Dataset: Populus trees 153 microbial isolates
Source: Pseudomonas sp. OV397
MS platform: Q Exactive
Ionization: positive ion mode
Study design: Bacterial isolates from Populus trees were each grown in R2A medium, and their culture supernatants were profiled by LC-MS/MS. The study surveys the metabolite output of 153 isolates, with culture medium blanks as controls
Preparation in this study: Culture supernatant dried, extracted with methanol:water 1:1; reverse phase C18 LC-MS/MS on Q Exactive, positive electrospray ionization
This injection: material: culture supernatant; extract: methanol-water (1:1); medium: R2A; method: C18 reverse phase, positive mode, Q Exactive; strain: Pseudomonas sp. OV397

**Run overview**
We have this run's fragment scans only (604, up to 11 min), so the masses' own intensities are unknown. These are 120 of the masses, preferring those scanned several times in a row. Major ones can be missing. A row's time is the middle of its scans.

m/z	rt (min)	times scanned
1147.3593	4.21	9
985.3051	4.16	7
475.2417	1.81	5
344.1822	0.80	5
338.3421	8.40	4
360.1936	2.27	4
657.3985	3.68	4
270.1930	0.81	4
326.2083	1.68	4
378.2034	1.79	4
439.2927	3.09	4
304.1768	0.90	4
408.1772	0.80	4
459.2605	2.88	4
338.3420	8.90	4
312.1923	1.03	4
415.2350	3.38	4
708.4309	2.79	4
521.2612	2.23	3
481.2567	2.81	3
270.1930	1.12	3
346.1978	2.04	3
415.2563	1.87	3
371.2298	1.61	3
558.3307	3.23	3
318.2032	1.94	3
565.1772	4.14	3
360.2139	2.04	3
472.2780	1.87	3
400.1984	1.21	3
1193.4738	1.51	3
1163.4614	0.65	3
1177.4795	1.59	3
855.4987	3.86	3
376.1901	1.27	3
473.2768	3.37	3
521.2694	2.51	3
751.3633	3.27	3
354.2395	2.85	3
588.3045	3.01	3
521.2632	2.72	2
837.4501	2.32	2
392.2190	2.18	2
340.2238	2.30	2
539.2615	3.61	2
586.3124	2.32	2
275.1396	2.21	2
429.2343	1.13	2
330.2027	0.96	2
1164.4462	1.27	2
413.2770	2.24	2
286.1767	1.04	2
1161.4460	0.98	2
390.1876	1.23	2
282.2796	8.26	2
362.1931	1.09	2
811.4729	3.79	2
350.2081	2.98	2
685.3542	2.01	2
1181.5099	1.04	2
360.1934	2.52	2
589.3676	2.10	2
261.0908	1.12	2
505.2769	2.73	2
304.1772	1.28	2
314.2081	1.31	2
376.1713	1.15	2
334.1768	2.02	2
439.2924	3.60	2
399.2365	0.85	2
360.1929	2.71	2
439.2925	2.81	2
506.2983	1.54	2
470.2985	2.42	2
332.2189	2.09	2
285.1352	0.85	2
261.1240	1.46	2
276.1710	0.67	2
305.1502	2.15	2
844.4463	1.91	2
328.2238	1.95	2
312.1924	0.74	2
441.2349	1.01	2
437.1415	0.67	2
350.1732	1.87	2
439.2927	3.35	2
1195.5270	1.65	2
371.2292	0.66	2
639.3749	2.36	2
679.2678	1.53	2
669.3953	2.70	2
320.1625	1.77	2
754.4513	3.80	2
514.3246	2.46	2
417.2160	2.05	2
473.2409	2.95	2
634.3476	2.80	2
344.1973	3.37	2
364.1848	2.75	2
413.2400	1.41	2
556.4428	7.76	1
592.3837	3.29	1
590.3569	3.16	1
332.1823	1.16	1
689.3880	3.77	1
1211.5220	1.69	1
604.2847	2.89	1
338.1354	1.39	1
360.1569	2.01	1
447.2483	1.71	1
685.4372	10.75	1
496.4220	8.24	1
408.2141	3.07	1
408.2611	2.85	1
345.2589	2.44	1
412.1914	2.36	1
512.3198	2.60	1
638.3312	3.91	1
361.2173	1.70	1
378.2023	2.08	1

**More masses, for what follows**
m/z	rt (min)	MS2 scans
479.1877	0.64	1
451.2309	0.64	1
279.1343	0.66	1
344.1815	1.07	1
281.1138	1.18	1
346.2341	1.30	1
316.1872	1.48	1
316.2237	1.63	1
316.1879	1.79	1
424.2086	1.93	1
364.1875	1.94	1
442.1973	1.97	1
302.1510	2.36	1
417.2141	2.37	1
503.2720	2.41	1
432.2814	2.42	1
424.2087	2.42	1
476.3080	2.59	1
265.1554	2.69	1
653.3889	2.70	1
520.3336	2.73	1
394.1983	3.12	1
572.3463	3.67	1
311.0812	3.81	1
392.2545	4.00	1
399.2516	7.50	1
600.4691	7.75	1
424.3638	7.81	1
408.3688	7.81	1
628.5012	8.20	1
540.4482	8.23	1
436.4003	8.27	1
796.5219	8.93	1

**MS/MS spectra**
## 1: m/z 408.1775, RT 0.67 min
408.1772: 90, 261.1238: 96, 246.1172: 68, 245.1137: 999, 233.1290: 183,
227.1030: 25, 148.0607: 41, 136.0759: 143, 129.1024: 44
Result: Likely Tyr-Pro-Glu, NC(Cc1ccc(O)cc1)C(=O)N1CCCC1C(=O)NC(CCC(=O)O)C(=O)O or a close isomer (C19H25N3O7, [M+H]+). Confidence 0.76. Likely class: Polypeptides.
Fragment ions: 408.1772: C19H26N3O7+ (precursor); 261.1238: C14H17N2O3+; 245.1137: C10H17N2O5+; 233.1290: C13H17N2O2+; 148.0607: C5H10NO4+; 136.0759: C8H10NO+

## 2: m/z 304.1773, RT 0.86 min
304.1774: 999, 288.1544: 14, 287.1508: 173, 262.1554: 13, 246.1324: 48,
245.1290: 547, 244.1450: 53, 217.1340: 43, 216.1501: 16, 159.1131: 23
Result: Likely N=C(N)NCCCC1NC(=O)C(Cc2ccccc2)NC1=O or a close isomer (C15H21N5O2, [M+H]+). Confidence 0.74. Likely class: Carboxylic acids and derivatives.
Fragment ions: 304.1774: C15H22N5O2+ (precursor); 287.1508: C15H19N4O2+; 245.1290: C14H17N2O2+; 244.1450: C14H18N3O+; 217.1340: C13H17N2O+; 159.1131: C7H15N2O2+

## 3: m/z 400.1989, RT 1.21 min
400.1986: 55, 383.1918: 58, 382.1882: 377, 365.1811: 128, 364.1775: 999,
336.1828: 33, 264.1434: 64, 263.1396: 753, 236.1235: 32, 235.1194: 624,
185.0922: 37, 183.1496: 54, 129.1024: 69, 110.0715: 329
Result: Tentatively NC(Cc1cnc[nH]1)C(=O)N1CCCC1C(=O)NC(Cc1ccccc1)C(=O)O or a related isomer (C20H25N5O4, [M+H]+). Confidence 0.63. Likely class: Polypeptides.
Fragment ions: 400.1986: C20H26N5O4+ (precursor); 382.1882: C20H24N5O3+; 364.1775: C20H22N5O2+; 263.1396: C14H19N2O3+; 235.1194: C11H15N4O2+; 183.1496: C10H19N2O+; 110.0715: C5H8N3+

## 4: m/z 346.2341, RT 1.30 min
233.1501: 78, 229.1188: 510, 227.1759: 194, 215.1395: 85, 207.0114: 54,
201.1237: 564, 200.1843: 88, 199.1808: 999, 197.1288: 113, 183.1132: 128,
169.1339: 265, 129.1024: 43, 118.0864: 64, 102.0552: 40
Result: Tentatively Leu-Thr-Ile, CCC(C)C(NC(=O)C(NC(=O)C(N)CC(C)C)C(C)O)C(=O)O or a related isomer (C16H31N3O5, [M+H]+). Confidence 0.51. Likely class: Polypeptides.
Fragment ions: 233.1501: C10H21N2O4+; 229.1188: C10H17N2O4+; 227.1759: C12H23N2O2+; 215.1395: C10H19N2O3+; 201.1237: C9H17N2O3+; 199.1808: C11H23N2O+; 197.1288: C10H17N2O2+; 183.1132: C9H15N2O2+; 169.1339: C9H17N2O+; 118.0864: C5H12NO2+; 102.0552: C4H8NO2+

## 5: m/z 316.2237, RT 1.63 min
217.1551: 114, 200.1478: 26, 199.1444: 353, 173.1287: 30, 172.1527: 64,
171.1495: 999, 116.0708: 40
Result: Likely CC(C)C(N)C(=O)NC(C(=O)NC(C(=O)O)C(C)C)C(C)C or a close isomer (C15H29N3O4, [M+H]+). Confidence 0.71.
Fragment ions: 217.1551: C10H21N2O3+; 199.1444: C10H19N2O2+; 171.1495: C9H19N2O+

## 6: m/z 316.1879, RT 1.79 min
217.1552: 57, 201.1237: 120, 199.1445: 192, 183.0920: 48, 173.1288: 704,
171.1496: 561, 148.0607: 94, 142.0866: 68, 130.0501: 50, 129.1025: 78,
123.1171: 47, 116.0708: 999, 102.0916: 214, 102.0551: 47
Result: Tentatively Ile-Ser-Pro, CCC(C)C(N)C(=O)NC(CO)C(=O)N1CCCC1C(=O)O or a related isomer (C14H25N3O5, [M+H]+). Confidence 0.50. Likely class: Carboxylic acids and derivatives.
Fragment ions: 217.1552: C10H21N2O3+; 201.1237: C9H17N2O3+; 199.1445: C10H19N2O2+; 183.0920: C12H11N2+; 173.1288: C8H17N2O2+; 171.1496: C9H19N2O+; 148.0607: C5H10NO4+; 142.0866: C7H12NO2+; 130.0501: C5H8NO3+; 123.1171: C9H15+; 116.0708: C5H10NO2+; 102.0916: C5H12NO+; 102.0551: C4H8NO2+

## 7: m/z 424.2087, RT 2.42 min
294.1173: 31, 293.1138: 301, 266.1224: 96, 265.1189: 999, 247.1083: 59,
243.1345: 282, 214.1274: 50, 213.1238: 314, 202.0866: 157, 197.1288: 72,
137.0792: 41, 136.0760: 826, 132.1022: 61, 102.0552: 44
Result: Tentatively Tyr-Leu-Glu, CC(C)CC(NC(=O)C(N)Cc1ccc(O)cc1)C(=O)NC(CCC(=O)O)C(=O)O or a related isomer (C20H29N3O7, [M+H]+). Confidence 0.51.
Fragment ions: 293.1138: C14H17N2O5+; 265.1189: C13H17N2O4+; 247.1083: C13H15N2O3+; 243.1345: C11H19N2O4+; 213.1238: C10H17N2O3+; 202.0866: C12H12NO2+; 197.1288: C10H17N2O2+; 136.0760: C8H10NO+; 132.1022: C6H14NO2+; 102.0552: C4H8NO2+

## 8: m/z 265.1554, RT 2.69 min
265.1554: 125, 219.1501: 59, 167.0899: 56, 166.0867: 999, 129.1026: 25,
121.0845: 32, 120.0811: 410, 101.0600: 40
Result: Tentatively 2-(5-aminopentanoylamino)-3-phenylpropanoic acid, NCCCCC(=O)NC(Cc1ccccc1)C(=O)O or a related isomer (C14H20N2O3, [M+H]+). Confidence 0.51. Likely class: Carboxylic acids and derivatives.
Fragment ions: 265.1554: C14H21N2O3+ (precursor); 219.1501: C13H19N2O+; 166.0867: C9H12NO2+
Ranked candidates for C14H20N2O3 [M+H]+: 2-(5-aminopentanoylamino)-3-phenylpropanoic acid, NCCCCC(=O)NC(Cc1ccccc1)C(=O)O 12%; 2-(4-aminopentanoylamino)-3-phenylpropanoic acid, CC(N)CCC(=O)NC(Cc1ccccc1)C(=O)O 11%; 2-[(4-amino-2-methylbutanoyl)amino]-3-phenylpropanoic acid, CC(CCN)C(=O)NC(Cc1ccccc1)C(=O)O 4%; other 73%

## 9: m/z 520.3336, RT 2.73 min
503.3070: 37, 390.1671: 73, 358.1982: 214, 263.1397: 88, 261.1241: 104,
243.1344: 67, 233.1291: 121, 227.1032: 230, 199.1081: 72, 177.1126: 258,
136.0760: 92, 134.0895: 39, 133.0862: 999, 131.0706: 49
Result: Likely undecaethylene glycol, OCCOCCOCCOCCOCCOCCOCCOCCOCCOCCOCCO or a close isomer (C22H46O12, [M+NH4]+). Confidence 0.78. Likely class: Organooxygen compounds.
Fragment ions: 177.1126: C8H17O4+; 133.0862: C6H13O3+; 131.0706: C6H11O3+
Ranked candidates for C22H46O12 [M+NH4]+: undecaethylene glycol, OCCOCCOCCOCCOCCOCCOCCOCCOCCOCCOCCO 39%; other 61%

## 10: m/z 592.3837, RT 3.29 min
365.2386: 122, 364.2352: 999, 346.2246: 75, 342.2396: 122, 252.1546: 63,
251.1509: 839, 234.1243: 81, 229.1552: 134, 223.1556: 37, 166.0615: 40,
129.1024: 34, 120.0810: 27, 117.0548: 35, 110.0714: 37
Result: Tentatively CCC(C)C(NC(=O)C1CCCN1C(=O)C(Cc1cnc[nH]1)NC(=O)C(CC(C)C)NC(=O)C(N)CC(C)C)C(=O)O or a related isomer (C29H49N7O6, [M+H]+). Confidence 0.52. Likely class: Polypeptides.
Fragment ions: 364.2352: C18H30N5O3+; 346.2246: C18H28N5O2+; 251.1509: C12H19N4O2+; 234.1243: C12H16N3O2+; 229.1552: C11H21N2O3+

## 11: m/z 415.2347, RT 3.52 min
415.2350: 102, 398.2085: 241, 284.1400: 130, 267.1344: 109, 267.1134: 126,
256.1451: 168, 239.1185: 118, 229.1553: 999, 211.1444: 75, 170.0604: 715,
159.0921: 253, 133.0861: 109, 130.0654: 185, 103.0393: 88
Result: Tentatively CCC(C)C(NC(=O)C1CCCN1C(=O)C(N)Cc1c[nH]c2ccccc12)C(=O)O or a related isomer (C22H30N4O4, [M+H]+). Confidence 0.51.
Fragment ions: 415.2350: C22H31N4O4+ (precursor); 398.2085: C22H28N3O4+; 284.1400: C16H18N3O2+; 267.1344: C13H19N2O4+; 267.1134: C16H15N2O2+; 256.1451: C15H18N3O+; 239.1185: C15H15N2O+; 229.1553: C11H21N2O3+; 211.1444: C11H19N2O2+; 170.0604: C11H8NO+; 159.0921: C10H11N2+; 130.0654: C9H8N+; 103.0393: C4H7O3+
Ranked candidates for C22H30N4O4 [M+H]+: CCC(C)C(NC(=O)C1CCCN1C(=O)C(N)Cc1c[nH]c2ccccc12)C(=O)O 10%; CC(C)CC(NC(=O)C1CCCN1C(=O)C(N)Cc1c[nH]c2ccccc12)C(=O)O 6%; other 84%

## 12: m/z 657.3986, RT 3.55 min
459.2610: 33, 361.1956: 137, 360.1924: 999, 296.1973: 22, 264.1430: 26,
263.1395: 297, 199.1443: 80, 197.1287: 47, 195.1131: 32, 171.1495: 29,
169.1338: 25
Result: Likely CC(C)C(N)C(=O)NC(C(=O)NC(C(=O)N1CCCC1C(=O)N1CCCC1C(=O)NC(Cc1ccccc1)C(=O)O)C(C)C)C(C)C or a close isomer (C34H52N6O7, [M+H]+). Confidence 0.72. Likely class: Polypeptides.
Fragment ions: 360.1924: C19H26N3O4+; 263.1395: C14H19N2O3+; 199.1443: C10H19N2O2+; 197.1287: C10H17N2O2+

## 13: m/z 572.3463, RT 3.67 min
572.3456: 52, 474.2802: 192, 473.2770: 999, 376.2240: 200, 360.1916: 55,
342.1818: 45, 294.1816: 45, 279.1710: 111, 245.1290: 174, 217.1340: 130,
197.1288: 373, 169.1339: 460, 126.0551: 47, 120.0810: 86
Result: Tentatively CC(C)CC(NC(=O)C(Cc1ccccc1)NC(=O)C1CCCN1C(=O)C1CCCN1C(=O)C(N)C(C)C)C(=O)O or a related isomer (C30H45N5O6, [M+H]+). Confidence 0.57. Likely class: Polypeptides.
Fragment ions: 572.3456: C30H46N5O6+ (precursor); 473.2770: C25H37N4O5+; 376.2240: C20H30N3O4+; 360.1916: C19H26N3O4+; 342.1818: C19H24N3O3+; 294.1816: C15H24N3O3+; 279.1710: C15H23N2O3+; 245.1290: C14H17N2O2+; 217.1340: C13H17N2O+; 197.1288: C10H17N2O2+; 169.1339: C9H17N2O+; 126.0551: C6H8NO2+

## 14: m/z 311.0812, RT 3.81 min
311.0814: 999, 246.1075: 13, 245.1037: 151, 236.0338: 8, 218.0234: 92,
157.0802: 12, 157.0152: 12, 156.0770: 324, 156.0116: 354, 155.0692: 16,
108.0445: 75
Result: Putatively Sulfadimethoxine (C12H14N4O4S, [M+H]+): COc1cc(NS(=O)(=O)c2ccc(N)cc2)nc(OC)n1. Compound class: Benzenoids > Benzene and substituted derivatives.
Fragment ions: 311.0814: C12H15N4O4S+ (precursor); 245.1037: C12H13N4O2+; 218.0234: C6H8N3O4S+ (*S(=O)(=O)Nc1cc(OC)nc(OC)n1); 156.0770: C6H10N3O2+ (*Nc1cc(OC)nc(OC)n1); 156.0116: C6H6NO2S+ (*S(=O)(=O)c1ccc(N)cc1); 108.0445: C6H6NO+

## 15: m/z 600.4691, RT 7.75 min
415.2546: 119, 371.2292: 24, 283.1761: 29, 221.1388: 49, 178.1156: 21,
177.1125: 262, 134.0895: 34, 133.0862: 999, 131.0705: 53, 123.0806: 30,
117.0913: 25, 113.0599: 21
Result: Likely Polidocanol, CCCCCCCCCCCCOCCOCCOCCOCCOCCOCCOCCOCCOCCO or a close isomer (C30H62O10, [M+NH4]+). Confidence 0.76. Likely class: Organooxygen compounds.
Fragment ions: 415.2546: C18H39O10+; 221.1388: C10H21O5+; 177.1125: C8H17O4+; 133.0862: C6H13O3+; 131.0705: C6H11O3+

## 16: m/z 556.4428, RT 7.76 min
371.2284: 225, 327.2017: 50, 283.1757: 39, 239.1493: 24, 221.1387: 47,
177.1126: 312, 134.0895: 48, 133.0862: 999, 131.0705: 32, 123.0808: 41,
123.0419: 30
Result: Tentatively Octaethylene glycol monododecyl ether, CCCCCCCCCCCCOCCOCCOCCOCCOCCOCCOCCOCCO or a related isomer (C28H58O9, [M+NH4]+). Confidence 0.68. Likely class: Organooxygen compounds.
Fragment ions: 371.2284: C16H35O9+; 327.2017: C14H31O8+; 221.1387: C10H21O5+; 177.1126: C8H17O4+; 133.0862: C6H13O3+; 123.0808: C8H11O+

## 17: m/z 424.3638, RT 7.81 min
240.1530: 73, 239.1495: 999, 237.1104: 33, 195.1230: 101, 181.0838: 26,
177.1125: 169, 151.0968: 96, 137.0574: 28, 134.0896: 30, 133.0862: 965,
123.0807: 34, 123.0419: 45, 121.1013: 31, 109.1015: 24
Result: Likely Laureth-5, CCCCCCCCCCCCOCCOCCOCCOCCOCCO or a close isomer (C22H46O6, [M+NH4]+). Confidence 0.79. Likely class: Organooxygen compounds.
Fragment ions: 239.1495: C10H23O6+; 195.1230: C8H19O5+; 151.0968: C6H15O4+
Ranked candidates for C22H46O6 [M+NH4]+: Laureth-5, CCCCCCCCCCCCOCCOCCOCCOCCOCCO 44%; CCCCCCCCCCC(C)OCCOCCOCCOCCOCCO 17%; CCCCCCCCCC(CC)OCCOCCOCCOCCOCCO 4%; CCCCCCCC(CCCC)OCCOCCOCCOCCOCCO 3%; other 32%

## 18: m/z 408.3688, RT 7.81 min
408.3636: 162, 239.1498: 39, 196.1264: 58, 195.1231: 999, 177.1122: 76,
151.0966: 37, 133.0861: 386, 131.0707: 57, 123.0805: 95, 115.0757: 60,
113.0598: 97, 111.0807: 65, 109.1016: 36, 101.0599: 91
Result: Tentatively 2-[2-[2-(2-tetradecoxyethoxy)ethoxy]ethoxy]ethanol, CCCCCCCCCCCCCCOCCOCCOCCOCCO or a related isomer (C22H46O5, [M+NH4]+). Confidence 0.69.
Fragment ions: 195.1231: C8H19O5+; 131.0707: C6H11O3+; 123.0805: C8H11O+; 115.0757: C6H11O2+; 113.0598: C6H9O2+; 111.0807: C7H11O+; 101.0599: C5H9O2+

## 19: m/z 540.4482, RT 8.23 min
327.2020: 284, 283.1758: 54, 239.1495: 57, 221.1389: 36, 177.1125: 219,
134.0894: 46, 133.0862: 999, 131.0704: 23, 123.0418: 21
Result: Tentatively CCCCCCCCCCCCCCOCCOCCOCCOCCOCCOCCOCCO or a related isomer (C28H58O8, [M+NH4]+). Confidence 0.51. Likely class: Organooxygen compounds.
Fragment ions: 327.2020: C14H31O8+; 283.1758: C12H27O7+; 239.1495: C10H23O6+

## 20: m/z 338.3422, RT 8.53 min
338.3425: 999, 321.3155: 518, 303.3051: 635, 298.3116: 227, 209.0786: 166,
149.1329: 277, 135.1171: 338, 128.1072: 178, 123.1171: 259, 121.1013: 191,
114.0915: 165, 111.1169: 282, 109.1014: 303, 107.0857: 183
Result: [M+H]+ of C22H43NO. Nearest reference: FA 22:1 amide; the fit is partial. Class: fatty acid amide.
Fragment ions: 338.3425: C22H44NO+ (precursor); 321.3155: C22H41O+; 303.3051: C22H39+; 149.1329: C11H17+; 135.1171: C10H15+; 128.1072: C7H14NO+; 123.1171: C9H15+; 121.1013: C9H13+; 114.0915: C6H12NO+; 111.1169: C8H15+; 109.1014: C8H13+; 107.0857: C8H11+

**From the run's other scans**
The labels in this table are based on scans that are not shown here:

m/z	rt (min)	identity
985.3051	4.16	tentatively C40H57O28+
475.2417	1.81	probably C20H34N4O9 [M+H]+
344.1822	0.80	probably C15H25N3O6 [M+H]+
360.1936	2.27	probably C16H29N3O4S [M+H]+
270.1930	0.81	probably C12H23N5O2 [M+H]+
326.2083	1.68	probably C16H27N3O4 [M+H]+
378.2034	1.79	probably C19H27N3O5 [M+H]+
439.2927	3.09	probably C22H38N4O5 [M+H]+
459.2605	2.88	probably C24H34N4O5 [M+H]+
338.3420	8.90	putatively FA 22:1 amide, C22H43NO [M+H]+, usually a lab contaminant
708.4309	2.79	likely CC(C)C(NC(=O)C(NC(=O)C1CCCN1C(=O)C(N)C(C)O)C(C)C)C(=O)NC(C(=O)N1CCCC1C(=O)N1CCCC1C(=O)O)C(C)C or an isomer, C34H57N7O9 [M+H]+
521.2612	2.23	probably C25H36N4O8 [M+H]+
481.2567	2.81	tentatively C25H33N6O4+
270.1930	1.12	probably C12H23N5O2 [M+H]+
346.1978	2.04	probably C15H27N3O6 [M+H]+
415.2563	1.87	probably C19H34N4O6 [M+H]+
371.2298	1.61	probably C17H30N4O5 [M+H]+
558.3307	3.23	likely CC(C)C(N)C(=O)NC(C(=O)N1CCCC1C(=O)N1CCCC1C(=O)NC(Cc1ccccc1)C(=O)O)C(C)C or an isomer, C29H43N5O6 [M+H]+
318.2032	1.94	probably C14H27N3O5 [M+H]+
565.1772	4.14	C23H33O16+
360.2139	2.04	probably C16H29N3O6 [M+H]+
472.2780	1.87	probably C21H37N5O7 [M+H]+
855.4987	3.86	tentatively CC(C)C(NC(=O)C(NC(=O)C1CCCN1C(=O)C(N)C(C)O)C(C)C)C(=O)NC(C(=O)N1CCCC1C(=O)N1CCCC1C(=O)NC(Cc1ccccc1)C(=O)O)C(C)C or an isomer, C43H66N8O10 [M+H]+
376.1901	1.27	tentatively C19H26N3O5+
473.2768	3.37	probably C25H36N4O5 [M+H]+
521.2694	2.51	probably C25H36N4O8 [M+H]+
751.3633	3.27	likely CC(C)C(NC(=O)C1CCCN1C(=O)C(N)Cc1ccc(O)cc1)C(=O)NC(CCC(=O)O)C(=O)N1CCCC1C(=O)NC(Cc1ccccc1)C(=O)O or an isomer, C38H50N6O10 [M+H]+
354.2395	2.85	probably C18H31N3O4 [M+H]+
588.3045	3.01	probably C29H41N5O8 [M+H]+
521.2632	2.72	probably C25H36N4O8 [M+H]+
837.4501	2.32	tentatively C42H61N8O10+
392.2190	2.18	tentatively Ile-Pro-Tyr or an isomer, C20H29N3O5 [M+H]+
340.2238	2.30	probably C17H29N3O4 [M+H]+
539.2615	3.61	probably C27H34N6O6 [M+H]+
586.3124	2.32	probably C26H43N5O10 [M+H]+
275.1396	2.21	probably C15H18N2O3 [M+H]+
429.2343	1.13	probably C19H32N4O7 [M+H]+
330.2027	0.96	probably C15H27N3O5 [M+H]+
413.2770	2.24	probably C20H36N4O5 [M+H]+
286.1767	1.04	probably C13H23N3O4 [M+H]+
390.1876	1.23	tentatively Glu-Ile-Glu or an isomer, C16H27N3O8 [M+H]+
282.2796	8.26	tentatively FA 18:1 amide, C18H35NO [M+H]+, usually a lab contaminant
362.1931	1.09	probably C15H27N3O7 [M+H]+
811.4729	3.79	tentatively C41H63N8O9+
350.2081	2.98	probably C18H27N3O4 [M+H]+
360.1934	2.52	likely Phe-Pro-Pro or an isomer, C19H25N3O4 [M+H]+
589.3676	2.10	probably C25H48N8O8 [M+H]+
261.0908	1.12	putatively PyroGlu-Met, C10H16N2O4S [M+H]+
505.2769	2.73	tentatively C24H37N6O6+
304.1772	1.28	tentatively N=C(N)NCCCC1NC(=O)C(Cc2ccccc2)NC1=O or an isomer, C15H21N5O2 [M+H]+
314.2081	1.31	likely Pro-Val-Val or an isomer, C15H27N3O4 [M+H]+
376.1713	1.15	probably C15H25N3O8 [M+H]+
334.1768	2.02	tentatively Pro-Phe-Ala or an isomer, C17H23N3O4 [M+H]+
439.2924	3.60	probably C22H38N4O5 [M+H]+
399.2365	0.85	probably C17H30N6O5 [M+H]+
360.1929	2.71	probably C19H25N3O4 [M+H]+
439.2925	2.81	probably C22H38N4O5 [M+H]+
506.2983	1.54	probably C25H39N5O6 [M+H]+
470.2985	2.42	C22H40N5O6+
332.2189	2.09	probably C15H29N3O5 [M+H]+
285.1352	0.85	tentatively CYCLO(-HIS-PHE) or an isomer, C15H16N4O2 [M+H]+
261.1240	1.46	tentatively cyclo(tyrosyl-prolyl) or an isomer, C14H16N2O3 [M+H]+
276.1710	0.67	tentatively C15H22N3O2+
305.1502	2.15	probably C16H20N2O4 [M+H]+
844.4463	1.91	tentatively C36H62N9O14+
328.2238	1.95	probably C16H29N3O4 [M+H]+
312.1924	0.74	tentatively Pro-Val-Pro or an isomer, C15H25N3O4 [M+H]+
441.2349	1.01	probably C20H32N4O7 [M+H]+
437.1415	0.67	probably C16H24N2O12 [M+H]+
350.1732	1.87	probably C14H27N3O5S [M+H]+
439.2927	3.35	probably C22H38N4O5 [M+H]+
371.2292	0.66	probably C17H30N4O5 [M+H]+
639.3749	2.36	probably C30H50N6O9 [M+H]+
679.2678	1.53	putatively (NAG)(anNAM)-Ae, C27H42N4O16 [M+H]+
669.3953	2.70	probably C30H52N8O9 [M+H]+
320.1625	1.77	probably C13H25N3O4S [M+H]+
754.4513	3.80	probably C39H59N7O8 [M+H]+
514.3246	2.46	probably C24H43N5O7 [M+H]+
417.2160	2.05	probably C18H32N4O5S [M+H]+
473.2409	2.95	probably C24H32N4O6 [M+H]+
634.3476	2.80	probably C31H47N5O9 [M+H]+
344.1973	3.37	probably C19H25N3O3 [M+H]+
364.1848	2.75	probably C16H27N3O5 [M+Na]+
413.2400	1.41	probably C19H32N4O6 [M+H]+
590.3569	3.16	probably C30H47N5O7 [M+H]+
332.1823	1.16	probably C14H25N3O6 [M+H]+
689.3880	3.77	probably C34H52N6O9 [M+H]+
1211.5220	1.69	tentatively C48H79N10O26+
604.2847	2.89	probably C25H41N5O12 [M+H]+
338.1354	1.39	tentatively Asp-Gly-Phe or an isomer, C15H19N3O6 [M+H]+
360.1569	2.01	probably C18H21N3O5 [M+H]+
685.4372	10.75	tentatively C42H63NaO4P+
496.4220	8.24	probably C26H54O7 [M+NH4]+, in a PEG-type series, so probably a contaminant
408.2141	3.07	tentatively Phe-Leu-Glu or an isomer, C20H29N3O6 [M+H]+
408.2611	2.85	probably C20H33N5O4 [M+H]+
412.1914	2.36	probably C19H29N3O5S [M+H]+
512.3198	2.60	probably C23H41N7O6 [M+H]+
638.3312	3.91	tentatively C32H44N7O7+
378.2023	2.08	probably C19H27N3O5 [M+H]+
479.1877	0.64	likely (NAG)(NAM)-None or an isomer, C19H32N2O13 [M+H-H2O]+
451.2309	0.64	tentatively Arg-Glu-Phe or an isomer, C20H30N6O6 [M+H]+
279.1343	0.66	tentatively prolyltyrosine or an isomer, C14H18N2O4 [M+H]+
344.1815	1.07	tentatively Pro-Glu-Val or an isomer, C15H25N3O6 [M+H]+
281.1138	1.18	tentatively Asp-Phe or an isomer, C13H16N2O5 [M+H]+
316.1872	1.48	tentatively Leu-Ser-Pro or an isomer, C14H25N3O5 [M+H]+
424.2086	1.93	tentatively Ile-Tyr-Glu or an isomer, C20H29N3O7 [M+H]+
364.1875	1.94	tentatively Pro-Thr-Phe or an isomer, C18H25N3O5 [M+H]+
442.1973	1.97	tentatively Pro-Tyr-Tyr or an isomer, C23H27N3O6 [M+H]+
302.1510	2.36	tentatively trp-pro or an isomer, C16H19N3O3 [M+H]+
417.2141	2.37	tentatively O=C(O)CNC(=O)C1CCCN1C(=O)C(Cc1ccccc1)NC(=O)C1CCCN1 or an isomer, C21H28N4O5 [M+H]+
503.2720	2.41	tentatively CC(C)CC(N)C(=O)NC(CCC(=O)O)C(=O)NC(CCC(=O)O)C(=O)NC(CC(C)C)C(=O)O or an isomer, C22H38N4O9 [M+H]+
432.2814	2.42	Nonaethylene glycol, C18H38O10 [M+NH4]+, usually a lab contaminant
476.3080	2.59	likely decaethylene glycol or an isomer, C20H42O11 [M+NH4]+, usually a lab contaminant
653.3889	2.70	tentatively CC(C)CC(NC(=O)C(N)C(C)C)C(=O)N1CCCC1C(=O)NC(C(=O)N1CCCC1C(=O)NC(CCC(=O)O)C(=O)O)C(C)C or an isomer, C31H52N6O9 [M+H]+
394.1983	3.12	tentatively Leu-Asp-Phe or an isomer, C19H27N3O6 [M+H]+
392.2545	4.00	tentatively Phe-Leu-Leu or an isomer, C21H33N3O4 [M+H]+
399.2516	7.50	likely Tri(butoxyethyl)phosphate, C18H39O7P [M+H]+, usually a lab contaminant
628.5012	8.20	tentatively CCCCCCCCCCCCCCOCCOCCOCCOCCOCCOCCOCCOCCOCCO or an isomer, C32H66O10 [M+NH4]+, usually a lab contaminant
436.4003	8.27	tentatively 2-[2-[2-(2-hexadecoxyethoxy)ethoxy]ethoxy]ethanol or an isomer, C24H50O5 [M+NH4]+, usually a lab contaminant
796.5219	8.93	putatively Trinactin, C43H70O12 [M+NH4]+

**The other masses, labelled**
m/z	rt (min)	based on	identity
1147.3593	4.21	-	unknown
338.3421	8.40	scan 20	tentatively FA 22:1 amide or an isomer, C22H43NO [M+H]+, usually a lab contaminant
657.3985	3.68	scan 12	likely CC(C)C(N)C(=O)NC(C(=O)NC(C(=O)N1CCCC1C(=O)N1CCCC1C(=O)NC(Cc1ccccc1)C(=O)O)C(C)C)C(C)C or an isomer, C34H52N6O7 [M+H]+
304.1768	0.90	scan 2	likely N=C(N)NCCCC1NC(=O)C(Cc2ccccc2)NC1=O or an isomer, C15H21N5O2 [M+H]+
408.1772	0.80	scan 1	likely Tyr-Pro-Glu or an isomer, C19H25N3O7 [M+H]+
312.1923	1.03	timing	probably [M+H-H2O]+ of the molecule that gives 330.2027 (C15H27N3O5)
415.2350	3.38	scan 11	tentatively CCC(C)C(NC(=O)C1CCCN1C(=O)C(N)Cc1c[nH]c2ccccc12)C(=O)O or an isomer, C22H30N4O4 [M+H]+
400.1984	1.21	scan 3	tentatively NC(Cc1cnc[nH]1)C(=O)N1CCCC1C(=O)NC(Cc1ccccc1)C(=O)O or an isomer, C20H25N5O4 [M+H]+
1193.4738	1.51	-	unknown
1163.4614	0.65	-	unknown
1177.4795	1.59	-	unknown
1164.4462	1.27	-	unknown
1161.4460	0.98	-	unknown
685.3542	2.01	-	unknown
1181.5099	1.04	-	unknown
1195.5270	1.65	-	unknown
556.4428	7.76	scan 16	tentatively Octaethylene glycol monododecyl ether or an isomer, C28H58O9 [M+NH4]+, usually a lab contaminant
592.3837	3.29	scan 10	tentatively CCC(C)C(NC(=O)C1CCCN1C(=O)C(Cc1cnc[nH]1)NC(=O)C(CC(C)C)NC(=O)C(N)CC(C)C)C(=O)O or an isomer, C29H49N7O6 [M+H]+
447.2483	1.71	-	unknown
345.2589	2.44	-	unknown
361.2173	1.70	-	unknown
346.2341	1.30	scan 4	tentatively Leu-Thr-Ile or an isomer, C16H31N3O5 [M+H]+
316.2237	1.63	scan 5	likely CC(C)C(N)C(=O)NC(C(=O)NC(C(=O)O)C(C)C)C(C)C or an isomer, C15H29N3O4 [M+H]+
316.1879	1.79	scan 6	tentatively Ile-Ser-Pro or an isomer, C14H25N3O5 [M+H]+
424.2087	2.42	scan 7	tentatively Tyr-Leu-Glu or an isomer, C20H29N3O7 [M+H]+
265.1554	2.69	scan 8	tentatively 2-(5-aminopentanoylamino)-3-phenylpropanoic acid or an isomer, C14H20N2O3 [M+H]+
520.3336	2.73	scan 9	likely undecaethylene glycol or an isomer, C22H46O12 [M+NH4]+, usually a lab contaminant
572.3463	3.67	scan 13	tentatively CC(C)CC(NC(=O)C(Cc1ccccc1)NC(=O)C1CCCN1C(=O)C1CCCN1C(=O)C(N)C(C)C)C(=O)O or an isomer, C30H45N5O6 [M+H]+
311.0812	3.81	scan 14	putatively Sulfadimethoxine, C12H14N4O4S [M+H]+, often an added standard
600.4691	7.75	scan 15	likely Polidocanol or an isomer, C30H62O10 [M+NH4]+, usually a lab contaminant
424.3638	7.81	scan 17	likely Laureth-5 or an isomer, C22H46O6 [M+NH4]+, usually a lab contaminant
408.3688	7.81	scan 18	tentatively 2-[2-[2-(2-tetradecoxyethoxy)ethoxy]ethoxy]ethanol or an isomer, C22H46O5 [M+NH4]+, usually a lab contaminant
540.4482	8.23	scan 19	tentatively CCCCCCCCCCCCCCOCCOCCOCCOCCOCCOCCOCCO or an isomer, C28H58O8 [M+NH4]+, usually a lab contaminant

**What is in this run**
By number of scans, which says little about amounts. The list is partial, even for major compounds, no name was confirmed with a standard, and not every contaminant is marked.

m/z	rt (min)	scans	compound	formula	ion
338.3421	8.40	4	tentatively FA 22:1 amide or an isomer, usually a lab contaminant	C22H43NO	[M+H]+
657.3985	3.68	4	likely CC(C)C(N)C(=O)NC(C(=O)NC(C(=O)N1CCCC1C(=O)N1CCCC1C(=O)NC(Cc1ccccc1)C(=O)O)C(C)C)C(C)C or an isomer	C34H52N6O7	[M+H]+
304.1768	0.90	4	likely N=C(N)NCCCC1NC(=O)C(Cc2ccccc2)NC1=O or an isomer	C15H21N5O2	[M+H]+
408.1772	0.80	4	likely Tyr-Pro-Glu or an isomer	C19H25N3O7	[M+H]+
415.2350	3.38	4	tentatively CCC(C)C(NC(=O)C1CCCN1C(=O)C(N)Cc1c[nH]c2ccccc12)C(=O)O or an isomer	C22H30N4O4	[M+H]+
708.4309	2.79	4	likely CC(C)C(NC(=O)C(NC(=O)C1CCCN1C(=O)C(N)C(C)O)C(C)C)C(=O)NC(C(=O)N1CCCC1C(=O)N1CCCC1C(=O)O)C(C)C or an isomer	C34H57N7O9	[M+H]+
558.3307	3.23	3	likely CC(C)C(N)C(=O)NC(C(=O)N1CCCC1C(=O)N1CCCC1C(=O)NC(Cc1ccccc1)C(=O)O)C(C)C or an isomer	C29H43N5O6	[M+H]+
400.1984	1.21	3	tentatively NC(Cc1cnc[nH]1)C(=O)N1CCCC1C(=O)NC(Cc1ccccc1)C(=O)O or an isomer	C20H25N5O4	[M+H]+
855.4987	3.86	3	tentatively CC(C)C(NC(=O)C(NC(=O)C1CCCN1C(=O)C(N)C(C)O)C(C)C)C(=O)NC(C(=O)N1CCCC1C(=O)N1CCCC1C(=O)NC(Cc1ccccc1)C(=O)O)C(C)C or an isomer	C43H66N8O10	[M+H]+
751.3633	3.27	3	likely CC(C)C(NC(=O)C1CCCN1C(=O)C(N)Cc1ccc(O)cc1)C(=O)NC(CCC(=O)O)C(=O)N1CCCC1C(=O)NC(Cc1ccccc1)C(=O)O or an isomer	C38H50N6O10	[M+H]+
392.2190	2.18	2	tentatively Ile-Pro-Tyr or an isomer	C20H29N3O5	[M+H]+
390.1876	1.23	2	tentatively Glu-Ile-Glu or an isomer	C16H27N3O8	[M+H]+
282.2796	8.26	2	tentatively FA 18:1 amide, usually a lab contaminant	C18H35NO	[M+H]+
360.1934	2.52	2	likely Phe-Pro-Pro or an isomer	C19H25N3O4	[M+H]+
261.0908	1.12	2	putatively PyroGlu-Met	C10H16N2O4S	[M+H]+
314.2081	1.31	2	likely Pro-Val-Val or an isomer	C15H27N3O4	[M+H]+
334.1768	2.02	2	tentatively Pro-Phe-Ala or an isomer	C17H23N3O4	[M+H]+
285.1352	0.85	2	tentatively CYCLO(-HIS-PHE) or an isomer	C15H16N4O2	[M+H]+
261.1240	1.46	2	tentatively cyclo(tyrosyl-prolyl) or an isomer	C14H16N2O3	[M+H]+
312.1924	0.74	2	tentatively Pro-Val-Pro or an isomer	C15H25N3O4	[M+H]+
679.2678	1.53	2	putatively (NAG)(anNAM)-Ae	C27H42N4O16	[M+H]+
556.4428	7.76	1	tentatively Octaethylene glycol monododecyl ether or an isomer, usually a lab contaminant	C28H58O9	[M+NH4]+
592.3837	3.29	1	tentatively CCC(C)C(NC(=O)C1CCCN1C(=O)C(Cc1cnc[nH]1)NC(=O)C(CC(C)C)NC(=O)C(N)CC(C)C)C(=O)O or an isomer	C29H49N7O6	[M+H]+
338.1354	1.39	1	tentatively Asp-Gly-Phe or an isomer	C15H19N3O6	[M+H]+
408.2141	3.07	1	tentatively Phe-Leu-Glu or an isomer	C20H29N3O6	[M+H]+
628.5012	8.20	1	tentatively CCCCCCCCCCCCCCOCCOCCOCCOCCOCCOCCOCCOCCOCCO or an isomer, usually a lab contaminant	C32H66O10	[M+NH4]+
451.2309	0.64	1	tentatively Arg-Glu-Phe or an isomer	C20H30N6O6	[M+H]+
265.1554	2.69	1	tentatively 2-(5-aminopentanoylamino)-3-phenylpropanoic acid or an isomer	C14H20N2O3	[M+H]+
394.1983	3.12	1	tentatively Leu-Asp-Phe or an isomer	C19H27N3O6	[M+H]+
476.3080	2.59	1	likely decaethylene glycol or an isomer, usually a lab contaminant	C20H42O11	[M+NH4]+
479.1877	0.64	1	likely (NAG)(NAM)-None or an isomer	C19H32N2O13	[M+H-H2O]+
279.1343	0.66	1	tentatively prolyltyrosine or an isomer	C14H18N2O4	[M+H]+
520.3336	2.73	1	likely undecaethylene glycol or an isomer, usually a lab contaminant	C22H46O12	[M+NH4]+
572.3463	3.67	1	tentatively CC(C)CC(NC(=O)C(Cc1ccccc1)NC(=O)C1CCCN1C(=O)C1CCCN1C(=O)C(N)C(C)C)C(=O)O or an isomer	C30H45N5O6	[M+H]+
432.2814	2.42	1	Nonaethylene glycol, usually a lab contaminant	C18H38O10	[M+NH4]+
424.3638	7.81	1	likely Laureth-5 or an isomer, usually a lab contaminant	C22H46O6	[M+NH4]+
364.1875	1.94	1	tentatively Pro-Thr-Phe or an isomer	C18H25N3O5	[M+H]+
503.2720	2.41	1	tentatively CC(C)CC(N)C(=O)NC(CCC(=O)O)C(=O)NC(CCC(=O)O)C(=O)NC(CC(C)C)C(=O)O or an isomer	C22H38N4O9	[M+H]+
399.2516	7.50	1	likely Tri(butoxyethyl)phosphate, usually a lab contaminant	C18H39O7P	[M+H]+
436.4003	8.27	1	tentatively 2-[2-[2-(2-hexadecoxyethoxy)ethoxy]ethoxy]ethanol or an isomer, usually a lab contaminant	C24H50O5	[M+NH4]+
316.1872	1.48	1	tentatively Leu-Ser-Pro or an isomer	C14H25N3O5	[M+H]+
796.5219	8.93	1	putatively Trinactin	C43H70O12	[M+NH4]+
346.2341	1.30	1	tentatively Leu-Thr-Ile or an isomer	C16H31N3O5	[M+H]+
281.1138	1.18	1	tentatively Asp-Phe or an isomer	C13H16N2O5	[M+H]+
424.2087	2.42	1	tentatively Tyr-Leu-Glu or an isomer	C20H29N3O7	[M+H]+
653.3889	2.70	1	tentatively CC(C)CC(NC(=O)C(N)C(C)C)C(=O)N1CCCC1C(=O)NC(C(=O)N1CCCC1C(=O)NC(CCC(=O)O)C(=O)O)C(C)C or an isomer	C31H52N6O9	[M+H]+
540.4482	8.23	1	tentatively CCCCCCCCCCCCCCOCCOCCOCCOCCOCCOCCOCCO or an isomer, usually a lab contaminant	C28H58O8	[M+NH4]+
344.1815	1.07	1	tentatively Pro-Glu-Val or an isomer	C15H25N3O6	[M+H]+
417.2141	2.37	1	tentatively O=C(O)CNC(=O)C1CCCN1C(=O)C(Cc1ccccc1)NC(=O)C1CCCN1 or an isomer	C21H28N4O5	[M+H]+
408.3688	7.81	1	tentatively 2-[2-[2-(2-tetradecoxyethoxy)ethoxy]ethoxy]ethanol or an isomer, usually a lab contaminant	C22H46O5	[M+NH4]+
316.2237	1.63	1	likely CC(C)C(N)C(=O)NC(C(=O)NC(C(=O)O)C(C)C)C(C)C or an isomer	C15H29N3O4	[M+H]+
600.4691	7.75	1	likely Polidocanol or an isomer, usually a lab contaminant	C30H62O10	[M+NH4]+
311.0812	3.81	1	putatively Sulfadimethoxine, often an added standard	C12H14N4O4S	[M+H]+
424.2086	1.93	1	tentatively Ile-Tyr-Glu or an isomer	C20H29N3O7	[M+H]+
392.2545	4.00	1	tentatively Phe-Leu-Leu or an isomer	C21H33N3O4	[M+H]+
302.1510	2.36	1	tentatively trp-pro or an isomer	C16H19N3O3	[M+H]+
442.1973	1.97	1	tentatively Pro-Tyr-Tyr or an isomer	C23H27N3O6	[M+H]+
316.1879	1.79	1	tentatively Ile-Ser-Pro or an isomer	C14H25N3O5	[M+H]+